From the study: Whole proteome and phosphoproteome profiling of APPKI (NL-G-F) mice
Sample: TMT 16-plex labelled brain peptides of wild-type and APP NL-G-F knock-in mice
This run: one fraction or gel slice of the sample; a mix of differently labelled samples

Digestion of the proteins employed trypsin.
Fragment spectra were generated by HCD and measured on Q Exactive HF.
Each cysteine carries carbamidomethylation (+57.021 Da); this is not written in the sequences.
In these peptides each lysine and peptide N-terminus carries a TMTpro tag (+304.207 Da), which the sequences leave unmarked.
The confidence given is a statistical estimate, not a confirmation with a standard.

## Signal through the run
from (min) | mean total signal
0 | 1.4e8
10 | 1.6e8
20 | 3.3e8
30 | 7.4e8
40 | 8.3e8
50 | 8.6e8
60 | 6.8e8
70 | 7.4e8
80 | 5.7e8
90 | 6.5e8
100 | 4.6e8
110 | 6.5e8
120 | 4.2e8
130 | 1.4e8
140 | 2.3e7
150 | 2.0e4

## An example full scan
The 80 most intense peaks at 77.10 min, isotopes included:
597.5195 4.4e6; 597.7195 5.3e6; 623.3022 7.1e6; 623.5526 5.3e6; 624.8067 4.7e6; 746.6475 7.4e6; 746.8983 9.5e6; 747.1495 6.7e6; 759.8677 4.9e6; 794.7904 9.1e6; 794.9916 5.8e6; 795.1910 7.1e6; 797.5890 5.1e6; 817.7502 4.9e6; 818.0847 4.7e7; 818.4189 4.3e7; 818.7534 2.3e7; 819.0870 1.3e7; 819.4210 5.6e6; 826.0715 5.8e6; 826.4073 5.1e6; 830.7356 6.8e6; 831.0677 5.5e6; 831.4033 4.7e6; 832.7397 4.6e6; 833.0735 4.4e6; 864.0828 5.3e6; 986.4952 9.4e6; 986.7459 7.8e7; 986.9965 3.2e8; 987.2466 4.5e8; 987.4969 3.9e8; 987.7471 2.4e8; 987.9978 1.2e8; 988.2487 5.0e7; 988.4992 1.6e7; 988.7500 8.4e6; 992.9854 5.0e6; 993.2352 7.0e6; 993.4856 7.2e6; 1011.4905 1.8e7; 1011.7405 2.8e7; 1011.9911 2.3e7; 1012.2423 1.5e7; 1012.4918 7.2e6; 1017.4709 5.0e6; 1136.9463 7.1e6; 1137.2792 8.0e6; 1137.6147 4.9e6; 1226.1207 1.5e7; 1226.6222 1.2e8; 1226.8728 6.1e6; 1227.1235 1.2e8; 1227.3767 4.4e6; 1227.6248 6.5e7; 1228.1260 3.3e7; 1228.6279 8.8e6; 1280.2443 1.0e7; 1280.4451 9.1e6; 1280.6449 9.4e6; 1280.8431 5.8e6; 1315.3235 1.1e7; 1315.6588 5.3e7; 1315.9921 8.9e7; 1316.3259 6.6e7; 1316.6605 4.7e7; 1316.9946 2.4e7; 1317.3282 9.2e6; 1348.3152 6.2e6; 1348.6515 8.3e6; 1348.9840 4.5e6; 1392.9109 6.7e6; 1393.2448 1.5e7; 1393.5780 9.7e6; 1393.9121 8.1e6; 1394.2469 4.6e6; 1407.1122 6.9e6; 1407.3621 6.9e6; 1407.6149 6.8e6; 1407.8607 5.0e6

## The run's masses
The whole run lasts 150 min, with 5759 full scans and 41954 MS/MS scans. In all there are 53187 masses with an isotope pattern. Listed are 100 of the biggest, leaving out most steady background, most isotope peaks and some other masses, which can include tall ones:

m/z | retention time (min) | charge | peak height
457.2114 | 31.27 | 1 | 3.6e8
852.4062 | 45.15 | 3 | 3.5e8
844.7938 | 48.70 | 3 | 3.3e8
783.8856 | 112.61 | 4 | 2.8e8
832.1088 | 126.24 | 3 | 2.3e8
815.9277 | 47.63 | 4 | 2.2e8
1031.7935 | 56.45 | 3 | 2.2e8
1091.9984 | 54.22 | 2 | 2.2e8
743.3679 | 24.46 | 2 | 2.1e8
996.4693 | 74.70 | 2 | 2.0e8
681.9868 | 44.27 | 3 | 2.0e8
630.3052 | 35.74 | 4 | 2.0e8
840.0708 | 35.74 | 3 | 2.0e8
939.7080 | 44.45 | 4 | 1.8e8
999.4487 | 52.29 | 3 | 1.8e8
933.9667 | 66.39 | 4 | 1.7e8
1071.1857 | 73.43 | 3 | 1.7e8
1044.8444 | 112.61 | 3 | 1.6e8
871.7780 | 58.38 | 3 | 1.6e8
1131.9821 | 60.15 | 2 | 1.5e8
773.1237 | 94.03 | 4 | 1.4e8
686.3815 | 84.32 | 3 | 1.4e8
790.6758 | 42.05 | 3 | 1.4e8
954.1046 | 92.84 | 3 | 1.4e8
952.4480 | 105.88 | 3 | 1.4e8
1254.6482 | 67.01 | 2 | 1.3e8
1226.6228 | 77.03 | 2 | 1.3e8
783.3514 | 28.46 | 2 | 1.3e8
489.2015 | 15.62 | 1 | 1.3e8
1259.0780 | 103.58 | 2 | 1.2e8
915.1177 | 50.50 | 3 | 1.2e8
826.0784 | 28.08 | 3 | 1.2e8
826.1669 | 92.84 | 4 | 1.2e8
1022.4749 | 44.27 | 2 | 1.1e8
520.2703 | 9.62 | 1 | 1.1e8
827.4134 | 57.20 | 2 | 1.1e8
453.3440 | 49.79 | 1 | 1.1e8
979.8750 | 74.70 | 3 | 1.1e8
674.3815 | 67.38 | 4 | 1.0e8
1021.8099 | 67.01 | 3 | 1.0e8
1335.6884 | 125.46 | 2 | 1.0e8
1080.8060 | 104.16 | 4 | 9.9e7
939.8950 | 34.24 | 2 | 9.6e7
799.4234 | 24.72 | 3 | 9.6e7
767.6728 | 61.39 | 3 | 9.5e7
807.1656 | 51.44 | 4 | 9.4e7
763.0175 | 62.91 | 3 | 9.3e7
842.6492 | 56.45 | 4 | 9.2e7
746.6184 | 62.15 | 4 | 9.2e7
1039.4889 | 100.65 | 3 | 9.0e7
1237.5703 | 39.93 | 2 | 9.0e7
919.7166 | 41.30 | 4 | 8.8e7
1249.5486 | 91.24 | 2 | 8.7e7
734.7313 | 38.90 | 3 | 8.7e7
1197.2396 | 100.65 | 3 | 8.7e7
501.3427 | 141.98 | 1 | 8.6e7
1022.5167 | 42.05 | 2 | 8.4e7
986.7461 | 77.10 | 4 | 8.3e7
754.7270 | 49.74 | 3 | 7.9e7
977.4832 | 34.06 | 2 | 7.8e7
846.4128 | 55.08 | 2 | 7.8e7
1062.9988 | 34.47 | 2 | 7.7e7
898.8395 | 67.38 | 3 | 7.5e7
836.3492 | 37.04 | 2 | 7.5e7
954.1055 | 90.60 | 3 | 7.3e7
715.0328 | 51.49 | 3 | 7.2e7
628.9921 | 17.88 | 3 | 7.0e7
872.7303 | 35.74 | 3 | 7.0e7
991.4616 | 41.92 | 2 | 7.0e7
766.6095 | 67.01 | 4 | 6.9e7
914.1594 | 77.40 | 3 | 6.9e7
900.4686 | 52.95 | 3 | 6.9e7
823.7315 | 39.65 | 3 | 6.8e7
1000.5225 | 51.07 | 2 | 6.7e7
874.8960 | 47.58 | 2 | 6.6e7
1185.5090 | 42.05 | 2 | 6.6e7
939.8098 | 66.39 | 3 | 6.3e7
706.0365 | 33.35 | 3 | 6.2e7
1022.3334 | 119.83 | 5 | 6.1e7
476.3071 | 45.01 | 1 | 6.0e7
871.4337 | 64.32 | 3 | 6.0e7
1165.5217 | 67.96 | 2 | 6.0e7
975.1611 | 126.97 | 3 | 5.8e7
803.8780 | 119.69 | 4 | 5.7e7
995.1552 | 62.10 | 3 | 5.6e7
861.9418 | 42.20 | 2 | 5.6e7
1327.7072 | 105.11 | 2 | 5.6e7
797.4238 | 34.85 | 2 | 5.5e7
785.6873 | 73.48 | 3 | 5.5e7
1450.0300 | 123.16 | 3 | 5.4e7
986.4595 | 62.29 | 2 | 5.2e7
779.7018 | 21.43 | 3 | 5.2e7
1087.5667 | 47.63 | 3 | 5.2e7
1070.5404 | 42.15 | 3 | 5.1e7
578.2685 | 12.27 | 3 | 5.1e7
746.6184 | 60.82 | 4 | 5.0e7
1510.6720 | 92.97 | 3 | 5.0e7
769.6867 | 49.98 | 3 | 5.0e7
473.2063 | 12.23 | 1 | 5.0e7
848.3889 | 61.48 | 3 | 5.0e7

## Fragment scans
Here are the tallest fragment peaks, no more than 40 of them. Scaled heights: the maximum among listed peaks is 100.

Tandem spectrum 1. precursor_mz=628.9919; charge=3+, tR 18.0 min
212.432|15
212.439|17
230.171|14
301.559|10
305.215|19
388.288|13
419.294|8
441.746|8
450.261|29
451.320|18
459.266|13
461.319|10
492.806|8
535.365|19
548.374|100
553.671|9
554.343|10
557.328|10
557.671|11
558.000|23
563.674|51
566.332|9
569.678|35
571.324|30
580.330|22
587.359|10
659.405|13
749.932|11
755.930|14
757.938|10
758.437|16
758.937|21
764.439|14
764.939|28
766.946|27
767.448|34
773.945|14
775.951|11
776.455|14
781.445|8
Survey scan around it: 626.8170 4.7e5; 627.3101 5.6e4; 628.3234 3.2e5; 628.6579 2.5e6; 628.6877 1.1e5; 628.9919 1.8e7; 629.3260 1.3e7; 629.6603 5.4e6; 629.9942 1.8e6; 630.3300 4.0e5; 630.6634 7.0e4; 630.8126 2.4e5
Sequence: RGS[Phospho]RS[Phospho]SIEPK
Posterior probability: 45%
Next best: RGS[Phospho]RSS[Phospho]IEPK (20%); RGSRS[Phospho]S[Phospho]IEPK (20%)
The peaks do not settle the modification site.
Protein: Serine/arginine repetitive matrix protein 2 (Srrm2, Q8BTI8)
Peak annotations (first sequence): 451.32 = y1 | 548.37 = y2 | 461.32 = b1 | 659.41 = y3-H2O | 587.36 = b3-H3PO4 | 305.22 = tag ion

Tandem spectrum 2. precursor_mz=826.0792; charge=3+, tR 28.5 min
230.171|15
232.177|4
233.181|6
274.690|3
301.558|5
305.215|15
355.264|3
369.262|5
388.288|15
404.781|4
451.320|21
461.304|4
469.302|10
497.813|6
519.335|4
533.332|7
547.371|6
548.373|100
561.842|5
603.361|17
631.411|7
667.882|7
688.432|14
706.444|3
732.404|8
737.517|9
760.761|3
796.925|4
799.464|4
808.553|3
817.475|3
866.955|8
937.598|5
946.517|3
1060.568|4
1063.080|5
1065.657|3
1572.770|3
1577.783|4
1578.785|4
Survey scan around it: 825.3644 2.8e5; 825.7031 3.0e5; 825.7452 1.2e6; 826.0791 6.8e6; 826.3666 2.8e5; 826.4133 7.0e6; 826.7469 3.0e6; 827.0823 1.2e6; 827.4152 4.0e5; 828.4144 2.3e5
Sequence: KAEGAGT[Phospho]EEEGT[Phospho]PK
Posterior probability: 99%
Protein: Brain acid soluble protein 1 (Basp1, Q91XV3)
Peak annotations: 451.32 = y1 | 548.37 = y2 | 274.69 = y2^2+ | 737.52 = b1 | 369.26 = b1^2+ | 808.55 = b2 | 404.78 = b2^2+ | 937.60 = b3 | 469.30 = b3^2+ | 497.81 = b4^2+ | 1065.66 = b5 | 533.33 = b5^2+ | 561.84 = b6^2+ | 631.41 = y3-H3PO4 | 688.43 = y4-H3PO4 | 817.48 = y5-H3PO4 | 946.52 = y6-H3PO4 | 603.36 = b7-H3PO4^2+ | 667.88 = b8-H3PO4^2+ | 732.40 = b9-H3PO4^2+ | 796.93 = b10-H3PO4^2+ | 305.22 = tag ion

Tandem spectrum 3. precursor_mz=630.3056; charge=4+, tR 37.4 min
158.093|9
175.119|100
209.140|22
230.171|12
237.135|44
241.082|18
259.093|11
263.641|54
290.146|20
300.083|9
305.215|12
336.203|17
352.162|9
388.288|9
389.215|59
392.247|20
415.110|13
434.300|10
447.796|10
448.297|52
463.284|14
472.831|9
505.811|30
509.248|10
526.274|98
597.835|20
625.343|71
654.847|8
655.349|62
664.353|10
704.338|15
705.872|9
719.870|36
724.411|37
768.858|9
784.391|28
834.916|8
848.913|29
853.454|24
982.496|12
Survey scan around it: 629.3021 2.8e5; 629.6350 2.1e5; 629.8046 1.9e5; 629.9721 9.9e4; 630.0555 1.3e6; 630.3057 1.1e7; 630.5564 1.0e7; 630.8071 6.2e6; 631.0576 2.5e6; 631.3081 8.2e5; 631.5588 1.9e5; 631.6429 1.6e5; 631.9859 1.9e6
Sequence: SAKDS[Phospho]DDEEEVVHVDR
Posterior probability: 99%
Protein: Syntaxin-1B (Stx1b, P61264)
Peak annotations: 175.12 = y1 | 290.15 = y2 | 389.22 = y3 | 526.27 = y4 | 263.64 = y4^2+ | 625.34 = y5 | 724.41 = y6 | 853.45 = y7 | 982.50 = y8 | 392.25 = b1 | 463.28 = b2 | 448.30 = b3^2+ | 505.81 = b4^2+ | 704.34 = b7^2+ | 768.86 = b8^2+ | 158.09 = y1-NH3 | 509.25 = y4-NH3 | 597.84 = b6-H3PO4^2+ | 655.35 = b7-H3PO4^2+ | 719.87 = b8-H3PO4^2+ | 784.39 = b9-H3PO4^2+ | 848.91 = b10-H3PO4^2+ | 209.14 = internal VH-CO | 237.14 = internal VH | 241.08 = internal EE-H2O | 259.09 = internal EE | 336.20 = internal VVH | 352.16 = internal HVD | 305.22 = tag ion

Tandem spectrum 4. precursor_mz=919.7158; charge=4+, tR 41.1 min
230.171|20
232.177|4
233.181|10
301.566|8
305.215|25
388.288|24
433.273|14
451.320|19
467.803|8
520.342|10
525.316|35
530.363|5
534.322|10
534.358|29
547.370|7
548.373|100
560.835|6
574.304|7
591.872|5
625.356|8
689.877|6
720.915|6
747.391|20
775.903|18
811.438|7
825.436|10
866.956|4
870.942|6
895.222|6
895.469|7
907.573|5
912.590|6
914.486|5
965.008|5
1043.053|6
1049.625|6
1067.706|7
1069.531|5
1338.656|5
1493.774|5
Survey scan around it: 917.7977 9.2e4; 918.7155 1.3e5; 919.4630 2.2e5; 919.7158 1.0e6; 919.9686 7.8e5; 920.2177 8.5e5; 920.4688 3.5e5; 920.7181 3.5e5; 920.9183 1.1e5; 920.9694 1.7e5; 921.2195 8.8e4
Sequence: QKS[Phospho]DAEEDGVTGSQDEEDSKPK
Posterior probability: 99%
Protein: Calnexin (Canx, P35564)
Peak annotations: 451.32 = y1 | 548.37 = y2 | 1067.71 = y4 | 534.36 = y4^2+ | 591.87 = y5^2+ | 720.92 = y7^2+ | 914.49 = y11^2+ | 965.01 = y12^2+ | 1043.05 = y14^2+ | 433.27 = b1 | 574.30 = b4^2+ | 530.36 = y2-H2O | 467.80 = b3-H3PO4^2+ | 1049.63 = b4-H3PO4 | 525.32 = b4-H3PO4^2+ | 560.84 = b5-H3PO4^2+ | 625.36 = b6-H3PO4^2+ | 689.88 = b7-H3PO4^2+ | 1493.77 = b8-H3PO4 | 747.39 = b8-H3PO4^2+ | 775.90 = b9-H3PO4^2+ | 825.44 = b10-H3PO4^2+ | 1069.53 = b15-H3PO4^2+ | 895.22 = precursor-H3PO4^4+ | 520.34 = internal SK | 305.22 = tag ion | 895.47 = precursor-H3PO4^4+ M+1

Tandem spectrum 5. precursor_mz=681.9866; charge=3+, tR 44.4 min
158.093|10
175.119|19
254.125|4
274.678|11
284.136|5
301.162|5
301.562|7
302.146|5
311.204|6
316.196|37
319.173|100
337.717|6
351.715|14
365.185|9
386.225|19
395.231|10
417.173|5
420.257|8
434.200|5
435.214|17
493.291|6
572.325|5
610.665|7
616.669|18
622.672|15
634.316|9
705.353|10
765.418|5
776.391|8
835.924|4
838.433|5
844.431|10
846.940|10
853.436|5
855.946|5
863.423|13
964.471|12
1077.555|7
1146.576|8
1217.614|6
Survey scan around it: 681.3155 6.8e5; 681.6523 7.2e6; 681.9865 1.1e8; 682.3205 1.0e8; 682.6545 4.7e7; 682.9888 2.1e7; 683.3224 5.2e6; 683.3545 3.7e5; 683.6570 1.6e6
Sequence: SRT[Phospho]AS[Phospho]LTSAASIDGSR
Posterior probability: 85%
Next best: S[Phospho]RTAS[Phospho]LTSAASIDGSR (10%)
The peaks do not settle the modification site.
Protein: Protein NDRG2 (Ndrg2, Q9QYG0)
Peak annotations (first sequence): 175.12 = y1 | 319.17 = y3 | 434.20 = y4 | 634.32 = y6 | 705.35 = y7 | 776.39 = y8 | 863.42 = y9 | 964.47 = y10 | 1077.56 = y11 | 274.68 = b2^2+ | 365.19 = b3^2+ | 158.09 = y1-NH3 | 301.16 = y3-H2O | 302.15 = y3-NH3 | 417.17 = y4-NH3 | 1146.58 = y12-H3PO4 | 1217.61 = y13-H3PO4 | 316.20 = b3-H3PO4^2+ | 351.72 = b4-H3PO4^2+ | 435.21 = b5-H3PO4^2+

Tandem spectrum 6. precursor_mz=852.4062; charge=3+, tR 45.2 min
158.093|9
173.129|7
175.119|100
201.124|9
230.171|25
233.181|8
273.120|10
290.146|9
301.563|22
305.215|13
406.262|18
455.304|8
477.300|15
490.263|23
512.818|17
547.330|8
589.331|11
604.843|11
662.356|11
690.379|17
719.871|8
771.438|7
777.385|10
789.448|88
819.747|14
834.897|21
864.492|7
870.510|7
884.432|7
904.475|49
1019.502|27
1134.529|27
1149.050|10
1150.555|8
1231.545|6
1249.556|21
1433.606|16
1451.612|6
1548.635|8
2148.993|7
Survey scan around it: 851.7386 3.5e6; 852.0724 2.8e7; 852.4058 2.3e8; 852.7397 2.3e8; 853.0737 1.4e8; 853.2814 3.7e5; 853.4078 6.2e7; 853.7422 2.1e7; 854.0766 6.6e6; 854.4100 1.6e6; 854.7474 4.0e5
Sequence: TAKDS[Phospho]DDDDDVTVTVDR
Posterior probability: 99%
Protein: Syntaxin-1A (Stx1a, O35526)
Peak annotations: 175.12 = y1 | 290.15 = y2 | 490.26 = y4 | 589.33 = y5 | 690.38 = y6 | 789.45 = y7 | 904.48 = y8 | 1019.50 = y9 | 1134.53 = y10 | 1249.56 = y11 | 406.26 = b1 | 477.30 = b2 | 455.30 = b3^2+ | 512.82 = b4^2+ | 158.09 = y1-NH3 | 273.12 = y2-NH3 | 771.44 = y7-H2O | 1231.55 = y11-H2O | 1433.61 = y13-H3PO4 | 1548.64 = y14-H3PO4 | 547.33 = b5-H3PO4^2+ | 604.84 = b6-H3PO4^2+ | 662.36 = b7-H3PO4^2+ | 719.87 = b8-H3PO4^2+ | 777.39 = b9-H3PO4^2+ | 834.90 = b10-H3PO4^2+ | 884.43 = b11-H3PO4^2+ | 2148.99 = b14-H2O | 819.75 = precursor-H3PO4^3+ | 173.13 = internal VT-CO | 201.12 = internal VT | 305.22 = tag ion

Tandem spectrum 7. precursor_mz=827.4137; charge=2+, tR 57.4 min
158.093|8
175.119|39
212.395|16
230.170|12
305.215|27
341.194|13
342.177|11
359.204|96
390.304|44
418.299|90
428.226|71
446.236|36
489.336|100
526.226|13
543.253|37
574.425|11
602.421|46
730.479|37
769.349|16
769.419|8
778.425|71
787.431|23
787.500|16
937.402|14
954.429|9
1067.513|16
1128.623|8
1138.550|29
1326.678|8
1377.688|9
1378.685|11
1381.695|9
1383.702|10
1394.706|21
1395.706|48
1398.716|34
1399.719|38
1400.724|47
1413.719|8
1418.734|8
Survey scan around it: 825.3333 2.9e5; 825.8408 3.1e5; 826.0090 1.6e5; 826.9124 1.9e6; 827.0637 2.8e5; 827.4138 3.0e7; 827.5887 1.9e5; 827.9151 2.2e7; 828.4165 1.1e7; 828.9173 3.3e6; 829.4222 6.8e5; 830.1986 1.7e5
Sequence: LAIQGPEDS[Phospho]PSR
Posterior probability: 98%
Protein: Myeloid leukemia factor 2 (Mlf2, Q99KX1)
Peak annotations: 175.12 = y1 | 359.20 = y3 | 418.30 = b1 | 489.34 = b2 | 602.42 = b3 | 730.48 = b4 | 787.50 = b5 | 1128.62 = b8 | 158.09 = y1-NH3 | 341.19 = y3-H2O | 342.18 = y3-NH3 | 428.23 = y4-H3PO4 | 543.25 = y5-H3PO4 | 769.35 = y7-H3PO4 | 954.43 = y9-H3PO4 | 1067.51 = y10-H3PO4 | 1138.55 = y11-H3PO4 | 390.30 = a1 | 574.43 = a3 | 778.43 = precursor-H3PO4^2+ | 305.22 = tag ion

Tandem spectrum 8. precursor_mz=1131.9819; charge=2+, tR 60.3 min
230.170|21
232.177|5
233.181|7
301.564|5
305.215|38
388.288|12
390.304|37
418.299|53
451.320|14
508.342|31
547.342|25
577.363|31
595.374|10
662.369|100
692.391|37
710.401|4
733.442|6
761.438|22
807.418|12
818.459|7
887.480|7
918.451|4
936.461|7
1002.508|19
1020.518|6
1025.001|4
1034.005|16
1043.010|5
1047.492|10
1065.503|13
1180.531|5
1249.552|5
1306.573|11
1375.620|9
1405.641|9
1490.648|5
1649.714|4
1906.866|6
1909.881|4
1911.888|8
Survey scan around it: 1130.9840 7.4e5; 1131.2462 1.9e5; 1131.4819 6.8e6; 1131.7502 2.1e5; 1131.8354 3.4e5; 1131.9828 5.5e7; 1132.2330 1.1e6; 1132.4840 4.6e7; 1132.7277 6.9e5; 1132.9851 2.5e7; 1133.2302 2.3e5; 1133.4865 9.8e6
Sequence: IEDVGS[Phospho]DEEDDS[Phospho]GK
Posterior probability: 99%
Protein: Heat shock protein HSP 90-beta (Hsp90ab1, P11499)
Peak annotations: 451.32 = y1 | 508.34 = y2 | 418.30 = b1 | 547.34 = b2 | 662.37 = b3 | 761.44 = b4 | 818.46 = b5 | 577.36 = y3-H3PO4 | 692.39 = y4-H3PO4 | 807.42 = y5-H3PO4 | 936.46 = y6-H3PO4 | 1065.50 = y7-H3PO4 | 1180.53 = y8-H3PO4 | 887.48 = b6-H3PO4 | 1002.51 = b7-H3PO4 | 1375.62 = b10-H3PO4 | 1490.65 = b11-H3PO4 | 390.30 = a1 | 733.44 = a4 | 305.22 = tag ion

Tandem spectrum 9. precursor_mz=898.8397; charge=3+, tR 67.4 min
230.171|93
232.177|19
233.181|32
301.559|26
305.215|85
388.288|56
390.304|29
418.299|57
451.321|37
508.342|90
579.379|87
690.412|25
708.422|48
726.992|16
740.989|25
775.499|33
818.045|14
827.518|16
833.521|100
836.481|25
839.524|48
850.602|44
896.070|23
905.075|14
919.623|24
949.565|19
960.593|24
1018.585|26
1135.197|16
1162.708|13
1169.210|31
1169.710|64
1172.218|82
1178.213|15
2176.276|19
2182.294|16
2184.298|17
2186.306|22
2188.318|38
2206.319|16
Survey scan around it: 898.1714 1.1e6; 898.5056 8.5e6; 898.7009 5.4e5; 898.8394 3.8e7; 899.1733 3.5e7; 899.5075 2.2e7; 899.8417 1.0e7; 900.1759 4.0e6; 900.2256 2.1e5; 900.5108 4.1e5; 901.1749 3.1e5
Sequence: LKS[Phospho]KES[Phospho]LQEAGK
Posterior probability: 99%
Protein: Monocarboxylate transporter 1 (Slc16a1, P53986)
Peak annotations: 451.32 = y1 | 508.34 = y2 | 579.38 = y3 | 708.42 = y4 | 836.48 = y5 | 949.57 = y6 | 418.30 = b1 | 850.60 = b2 | 690.41 = y4-H2O | 1018.59 = y7-H3PO4 | 919.62 = b3-H3PO4 | 740.99 = b5-H3PO4^2+ | 390.30 = a1 | 305.22 = tag ion

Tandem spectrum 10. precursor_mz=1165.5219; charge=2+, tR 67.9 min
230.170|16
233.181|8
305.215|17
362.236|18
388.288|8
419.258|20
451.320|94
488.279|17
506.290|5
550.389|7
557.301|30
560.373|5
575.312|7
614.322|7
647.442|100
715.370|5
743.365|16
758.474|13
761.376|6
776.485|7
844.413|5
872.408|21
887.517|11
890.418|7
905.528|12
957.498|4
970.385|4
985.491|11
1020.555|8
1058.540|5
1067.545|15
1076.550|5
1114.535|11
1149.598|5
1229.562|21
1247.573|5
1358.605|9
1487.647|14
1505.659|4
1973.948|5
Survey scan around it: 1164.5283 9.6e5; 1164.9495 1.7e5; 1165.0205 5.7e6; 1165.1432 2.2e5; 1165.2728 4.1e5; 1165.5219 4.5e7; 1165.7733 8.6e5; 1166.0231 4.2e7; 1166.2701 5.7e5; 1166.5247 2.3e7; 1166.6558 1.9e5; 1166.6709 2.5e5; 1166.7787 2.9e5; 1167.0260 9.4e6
Sequence: GGS[Phospho]S[Phospho]GEELEDEEPVK
Posterior probability: 99%
Protein: Hepatoma-derived growth factor-related protein 2 (Hdgfl2, Q3UMU9)
Peak annotations: 451.32 = y1 | 550.39 = y2 | 647.44 = y3 | 776.49 = y4 | 905.53 = y5 | 1020.56 = y6 | 1149.60 = y7 | 362.24 = b1 | 419.26 = b2 | 758.47 = y4-H2O | 887.52 = y5-H2O | 488.28 = b3-H3PO4 | 970.39 = b7-H3PO4 | 305.22 = tag ion

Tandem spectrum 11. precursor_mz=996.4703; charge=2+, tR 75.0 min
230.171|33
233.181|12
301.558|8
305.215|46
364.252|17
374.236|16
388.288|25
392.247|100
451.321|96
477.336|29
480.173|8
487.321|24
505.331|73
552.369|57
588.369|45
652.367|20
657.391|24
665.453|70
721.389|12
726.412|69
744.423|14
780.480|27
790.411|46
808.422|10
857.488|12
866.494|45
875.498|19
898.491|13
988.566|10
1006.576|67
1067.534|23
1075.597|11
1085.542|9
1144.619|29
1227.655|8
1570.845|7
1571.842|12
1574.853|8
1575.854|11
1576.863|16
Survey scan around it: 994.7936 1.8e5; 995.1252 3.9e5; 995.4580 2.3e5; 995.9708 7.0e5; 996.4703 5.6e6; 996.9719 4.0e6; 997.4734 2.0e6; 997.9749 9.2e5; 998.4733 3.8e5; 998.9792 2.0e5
Sequence: SLM[Oxidation]S[Phospho]S[Phospho]PEDLTK
Posterior probability: 99%
Protein: Microtubule-associated protein 1B (Map1b, P14873)
Peak annotations: 451.32 = y1 | 552.37 = y2 | 665.45 = y3 | 780.48 = y4 | 1006.58 = y6 | 392.25 = b1 | 505.33 = b2 | 652.37 = b3 | 988.57 = y6-H2O | 1075.60 = y7-H3PO4 | 487.32 = b2-H2O | 588.37 = b3-CH4SO | 721.39 = b4-H3PO4 | 364.25 = a1 | 477.34 = a2 | 305.22 = tag ion

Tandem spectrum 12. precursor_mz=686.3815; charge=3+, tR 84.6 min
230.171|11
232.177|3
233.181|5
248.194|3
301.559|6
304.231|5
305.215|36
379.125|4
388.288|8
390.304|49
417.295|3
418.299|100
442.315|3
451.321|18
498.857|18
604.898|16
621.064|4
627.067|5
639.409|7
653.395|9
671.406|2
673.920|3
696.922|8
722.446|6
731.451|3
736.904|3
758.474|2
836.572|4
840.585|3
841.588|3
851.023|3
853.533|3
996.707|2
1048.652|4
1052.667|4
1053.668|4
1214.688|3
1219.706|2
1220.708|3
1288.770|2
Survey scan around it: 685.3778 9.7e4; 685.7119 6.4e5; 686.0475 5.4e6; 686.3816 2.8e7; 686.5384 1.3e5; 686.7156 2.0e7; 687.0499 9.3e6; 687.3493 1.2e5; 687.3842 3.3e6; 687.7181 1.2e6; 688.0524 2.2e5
Sequence: IPS[Phospho]S[Phospho]PDLKK
Posterior probability: 99%
Protein: Potassium voltage-gated channel subfamily A member 2 (Kcna2, P63141)
Peak annotations: 451.32 = y1 | 442.32 = y2^2+ | 996.71 = y3 | 498.86 = y3^2+ | 604.90 = y5^2+ | 418.30 = b1 | 639.41 = y6-H3PO4^2+ | 390.30 = a1 | 758.47 = internal PDLK | 305.22 = tag ion

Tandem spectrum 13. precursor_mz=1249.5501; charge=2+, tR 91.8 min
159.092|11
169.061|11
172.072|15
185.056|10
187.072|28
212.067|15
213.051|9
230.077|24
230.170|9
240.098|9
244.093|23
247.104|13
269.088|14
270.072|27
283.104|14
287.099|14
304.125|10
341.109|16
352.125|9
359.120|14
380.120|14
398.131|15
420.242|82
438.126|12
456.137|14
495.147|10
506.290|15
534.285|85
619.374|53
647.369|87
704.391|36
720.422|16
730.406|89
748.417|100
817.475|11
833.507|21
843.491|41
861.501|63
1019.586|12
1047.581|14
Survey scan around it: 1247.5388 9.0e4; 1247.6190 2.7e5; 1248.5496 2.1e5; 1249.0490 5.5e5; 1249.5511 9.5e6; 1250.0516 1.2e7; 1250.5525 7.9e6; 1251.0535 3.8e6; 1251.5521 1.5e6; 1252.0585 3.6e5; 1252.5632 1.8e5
Sequence: DNLTLWTSDQQDDDGGEGNN
Posterior probability: 90%
Protein: 14-3-3 protein gamma (Ywhag, P61982)
Peak annotations: 247.10 = y2 | 304.13 = y3 | 420.24 = b1 | 534.29 = b2 | 647.37 = b3 | 748.42 = b4 | 861.50 = b5 | 1047.58 = b6 | 230.08 = y2-NH3 | 287.10 = y3-NH3 | 730.41 = b4-H2O | 843.49 = b5-H2O | 506.29 = a2 | 619.37 = a3 | 720.42 = a4 | 833.51 = a5 | 1019.59 = a6 | 169.06 = internal GE-H2O | 172.07 = internal GN | 187.07 = internal GE | 244.09 = internal DQ | 359.12 = internal QDD | 159.09 = imm(W)

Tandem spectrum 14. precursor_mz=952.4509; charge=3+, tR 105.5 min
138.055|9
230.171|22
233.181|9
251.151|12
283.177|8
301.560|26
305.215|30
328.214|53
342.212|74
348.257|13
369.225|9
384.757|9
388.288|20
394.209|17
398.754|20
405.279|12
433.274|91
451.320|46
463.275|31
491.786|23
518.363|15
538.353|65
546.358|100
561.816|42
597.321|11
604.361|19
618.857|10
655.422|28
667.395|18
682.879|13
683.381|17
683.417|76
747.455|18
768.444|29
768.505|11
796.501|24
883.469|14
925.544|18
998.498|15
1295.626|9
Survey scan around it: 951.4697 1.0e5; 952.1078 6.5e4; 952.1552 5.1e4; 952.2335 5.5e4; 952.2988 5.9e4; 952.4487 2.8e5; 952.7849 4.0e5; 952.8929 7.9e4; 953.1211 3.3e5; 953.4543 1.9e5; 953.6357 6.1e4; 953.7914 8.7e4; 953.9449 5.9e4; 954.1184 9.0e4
Sequence: QLHIEGAS[Phospho]LELS[Phospho]DDDTESK
Posterior probability: 99%
Protein: Myosin-10 (Myh10, Q61879)
Peak annotations: 451.32 = y1 | 538.35 = y2 | 667.40 = y3 | 768.44 = y4 | 883.47 = y5 | 998.50 = y6 | 433.27 = b1 | 546.36 = b2 | 683.42 = b3 | 342.21 = b3^2+ | 796.50 = b4 | 398.75 = b4^2+ | 925.54 = b5 | 463.28 = b5^2+ | 491.79 = b6^2+ | 1295.63 = y9-H3PO4 | 561.82 = b8-H3PO4^2+ | 682.88 = b10-H3PO4^2+ | 405.28 = a1 | 518.36 = a2 | 655.42 = a3 | 768.51 = a4 | 251.15 = internal LH | 305.22 = tag ion | 683.38 = b10-H3PO4^2+ M+1

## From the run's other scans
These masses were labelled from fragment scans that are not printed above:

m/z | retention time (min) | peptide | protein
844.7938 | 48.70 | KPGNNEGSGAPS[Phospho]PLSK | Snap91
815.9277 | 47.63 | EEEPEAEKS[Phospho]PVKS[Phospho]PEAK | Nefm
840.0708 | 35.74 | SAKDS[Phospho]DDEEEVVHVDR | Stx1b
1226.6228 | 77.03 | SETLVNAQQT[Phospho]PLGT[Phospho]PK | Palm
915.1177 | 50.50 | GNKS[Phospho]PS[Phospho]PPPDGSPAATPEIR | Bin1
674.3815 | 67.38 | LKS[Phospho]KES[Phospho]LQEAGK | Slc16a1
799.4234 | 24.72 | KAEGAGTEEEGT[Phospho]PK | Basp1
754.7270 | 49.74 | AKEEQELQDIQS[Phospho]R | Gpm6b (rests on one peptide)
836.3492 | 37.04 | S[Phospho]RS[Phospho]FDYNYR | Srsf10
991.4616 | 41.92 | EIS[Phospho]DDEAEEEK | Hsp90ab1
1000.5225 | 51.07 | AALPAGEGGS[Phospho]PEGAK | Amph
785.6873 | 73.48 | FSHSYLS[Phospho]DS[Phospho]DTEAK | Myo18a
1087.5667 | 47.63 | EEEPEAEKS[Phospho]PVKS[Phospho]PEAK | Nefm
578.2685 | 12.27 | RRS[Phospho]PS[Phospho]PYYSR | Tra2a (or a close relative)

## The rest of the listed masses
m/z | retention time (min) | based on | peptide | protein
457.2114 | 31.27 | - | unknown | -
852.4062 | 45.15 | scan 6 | TAKDS[Phospho]DDDDDVTVTVDR | Stx1a
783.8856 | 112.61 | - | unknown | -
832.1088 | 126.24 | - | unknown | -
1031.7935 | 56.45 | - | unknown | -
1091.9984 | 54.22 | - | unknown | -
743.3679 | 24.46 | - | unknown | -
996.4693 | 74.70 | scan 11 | SLM[Oxidation]S[Phospho]S[Phospho]PEDLTK | Map1b
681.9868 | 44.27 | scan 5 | SRT[Phospho]AS[Phospho]LTSAASIDGSR (site uncertain) | Ndrg2
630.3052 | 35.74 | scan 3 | SAKDS[Phospho]DDEEEVVHVDR | Stx1b
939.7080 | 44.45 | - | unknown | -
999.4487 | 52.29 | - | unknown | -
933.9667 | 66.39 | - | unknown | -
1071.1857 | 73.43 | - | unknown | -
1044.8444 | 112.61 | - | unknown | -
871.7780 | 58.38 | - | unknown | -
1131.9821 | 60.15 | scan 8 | IEDVGS[Phospho]DEEDDS[Phospho]GK | Hsp90ab1
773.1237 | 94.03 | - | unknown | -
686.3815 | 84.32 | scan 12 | IPS[Phospho]S[Phospho]PDLKK | Kcna2
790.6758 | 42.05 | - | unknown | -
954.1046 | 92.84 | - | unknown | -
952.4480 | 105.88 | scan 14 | QLHIEGAS[Phospho]LELS[Phospho]DDDTESK | Myh10
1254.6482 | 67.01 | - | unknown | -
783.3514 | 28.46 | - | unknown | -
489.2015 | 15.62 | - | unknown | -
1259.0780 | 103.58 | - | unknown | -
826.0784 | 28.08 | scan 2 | KAEGAGT[Phospho]EEEGT[Phospho]PK | Basp1
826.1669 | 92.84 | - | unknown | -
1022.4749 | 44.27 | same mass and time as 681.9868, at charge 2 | SRT[Phospho]AS[Phospho]LTSAASIDGSR (site uncertain) | Ndrg2
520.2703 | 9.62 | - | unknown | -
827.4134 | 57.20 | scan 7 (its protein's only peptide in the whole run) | LAIQGPEDS[Phospho]PSR | Mlf2 (rests on one peptide)
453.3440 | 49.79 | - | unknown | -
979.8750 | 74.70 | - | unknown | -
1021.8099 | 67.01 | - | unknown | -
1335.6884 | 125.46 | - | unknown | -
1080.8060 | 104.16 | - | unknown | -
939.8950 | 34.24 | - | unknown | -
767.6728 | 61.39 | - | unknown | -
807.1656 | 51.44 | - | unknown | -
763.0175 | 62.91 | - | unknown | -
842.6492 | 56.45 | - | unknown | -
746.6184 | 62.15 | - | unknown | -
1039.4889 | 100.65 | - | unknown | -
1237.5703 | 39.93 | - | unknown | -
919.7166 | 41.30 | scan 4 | QKS[Phospho]DAEEDGVTGSQDEEDSKPK | Canx
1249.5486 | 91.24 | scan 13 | DNLTLWTSDQQDDDGGEGNN | Ywhag
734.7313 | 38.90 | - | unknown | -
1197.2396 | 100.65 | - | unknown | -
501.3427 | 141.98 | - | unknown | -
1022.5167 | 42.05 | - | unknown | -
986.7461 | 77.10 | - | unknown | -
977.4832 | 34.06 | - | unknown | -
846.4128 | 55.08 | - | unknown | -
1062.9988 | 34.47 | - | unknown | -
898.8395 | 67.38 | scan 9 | LKS[Phospho]KES[Phospho]LQEAGK | Slc16a1
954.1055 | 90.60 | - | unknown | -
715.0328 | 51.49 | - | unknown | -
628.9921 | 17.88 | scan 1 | RGS[Phospho]RS[Phospho]SIEPK (site uncertain) | Srrm2
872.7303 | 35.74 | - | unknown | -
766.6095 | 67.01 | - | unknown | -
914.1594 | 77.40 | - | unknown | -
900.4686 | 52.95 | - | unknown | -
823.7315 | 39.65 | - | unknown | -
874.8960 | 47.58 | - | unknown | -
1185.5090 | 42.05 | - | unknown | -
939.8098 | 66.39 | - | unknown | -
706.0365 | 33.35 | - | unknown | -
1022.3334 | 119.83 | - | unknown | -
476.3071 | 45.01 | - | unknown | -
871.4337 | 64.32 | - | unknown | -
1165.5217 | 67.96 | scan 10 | GGS[Phospho]S[Phospho]GEELEDEEPVK | Hdgfl2
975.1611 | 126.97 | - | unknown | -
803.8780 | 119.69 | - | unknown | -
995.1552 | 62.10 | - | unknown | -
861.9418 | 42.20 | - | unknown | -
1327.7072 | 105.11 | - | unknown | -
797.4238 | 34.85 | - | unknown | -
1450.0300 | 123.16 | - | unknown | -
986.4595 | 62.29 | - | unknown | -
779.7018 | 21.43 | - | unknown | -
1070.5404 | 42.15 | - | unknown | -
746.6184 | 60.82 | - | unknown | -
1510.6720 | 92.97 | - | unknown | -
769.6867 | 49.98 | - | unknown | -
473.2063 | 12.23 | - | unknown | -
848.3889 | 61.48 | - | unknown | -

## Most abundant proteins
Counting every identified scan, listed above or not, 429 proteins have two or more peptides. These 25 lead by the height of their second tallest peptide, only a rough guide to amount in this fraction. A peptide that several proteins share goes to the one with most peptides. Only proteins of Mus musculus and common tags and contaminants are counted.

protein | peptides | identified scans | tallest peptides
Heat shock protein HSP 90-beta (Hsp90ab1, P11499) | 3 | 18 | 1.5e8 7.0e7 8.4e5
Microtubule-associated protein 1A (Map1a, Q9QYR6) | 22 | 72 | 5.0e7 4.1e7 2.9e7
Microtubule-associated protein 1B (Map1b, P14873) | 26 | 67 | 2.0e8 3.3e7 2.1e7
Brain acid soluble protein 1 (Basp1, Q91XV3) | 7 | 29 | 1.2e8 3.0e7 4.6e6
Erythrocyte membrane protein band 4.1 like 1 (Epb41l1, E9PV14) | 15 | 41 | 5.7e7 2.4e7 2.2e7
Syntaxin-1A (Stx1a, O35526) | 4 | 27 | 3.5e8 2.4e7 5.2e6
Microtubule-associated protein 2 (Map2, P20357) | 17 | 37 | 3.3e7 2.2e7 7.4e6
Heat shock protein HSP 90-alpha (Hsp90aa1, P07901) | 5 | 18 | 2.8e8 1.8e7 4.6e6
Protein bassoon (Bsn, O88737) | 18 | 42 | 1.2e8 1.6e7 9.6e6
Isoform 4 of Synaptotagmin-7 (Syt7, Q9R0N7-4) (or a close relative) | 4 | 6 | 3.6e7 1.6e7 1.9e6
Neurofilament heavy polypeptide (Nefh, P19246) | 20 | 37 | 3.4e7 1.5e7 1.5e7
Myristoylated alanine-rich C-kinase substrate (Marcks, P26645) | 8 | 24 | 4.6e7 1.5e7 8.1e6
Paralemmin-1 (Palm, Q9Z0P4) | 6 | 14 | 1.3e8 1.5e7 0
Beta-adducin (Add2, Q9QYB8) | 12 | 24 | 4.0e7 1.4e7 9.5e5
Serine/arginine repetitive matrix protein 2 (Srrm2, Q8BTI8) | 20 | 30 | 7.0e7 1.3e7 7.3e6
Stathmin-3 (Stmn3, O70166) | 3 | 8 | 1.6e7 1.2e7 3.4e5
Neural cell adhesion molecule L1 (L1cam, P11627) | 4 | 6 | 1.2e7 1.2e7 7.2e5
Neurofilament medium polypeptide (Nefm, P08553) | 7 | 10 | 2.2e8 1.1e7 1.6e6
SH3-containing GRB2-like protein 3-interacting protein 1 (Sgip1, Q8VD37) | 8 | 23 | 2.1e7 1.0e7 7.8e6
Potassium voltage-gated channel subfamily A member 2 (Kcna2, P63141) | 4 | 17 | 1.4e8 1.0e7 6.8e5
Serine/arginine repetitive matrix protein 1 (Srrm1, Q52KI8) | 18 | 39 | 1.4e7 9.3e6 4.0e6
Monocarboxylate transporter 1 (Slc16a1, P53986) | 4 | 8 | 1.0e8 8.9e6 7.8e6
Calnexin (Canx, P35564) | 3 | 11 | 8.8e7 8.8e6 4.5e5
Catenin delta-2 (Ctnnd2, O35927) | 7 | 17 | 1.8e7 8.3e6 1.9e6
Liprin-alpha-3 (Ppfia3, P60469) | 6 | 7 | 2.3e7 8.1e6 1.0e6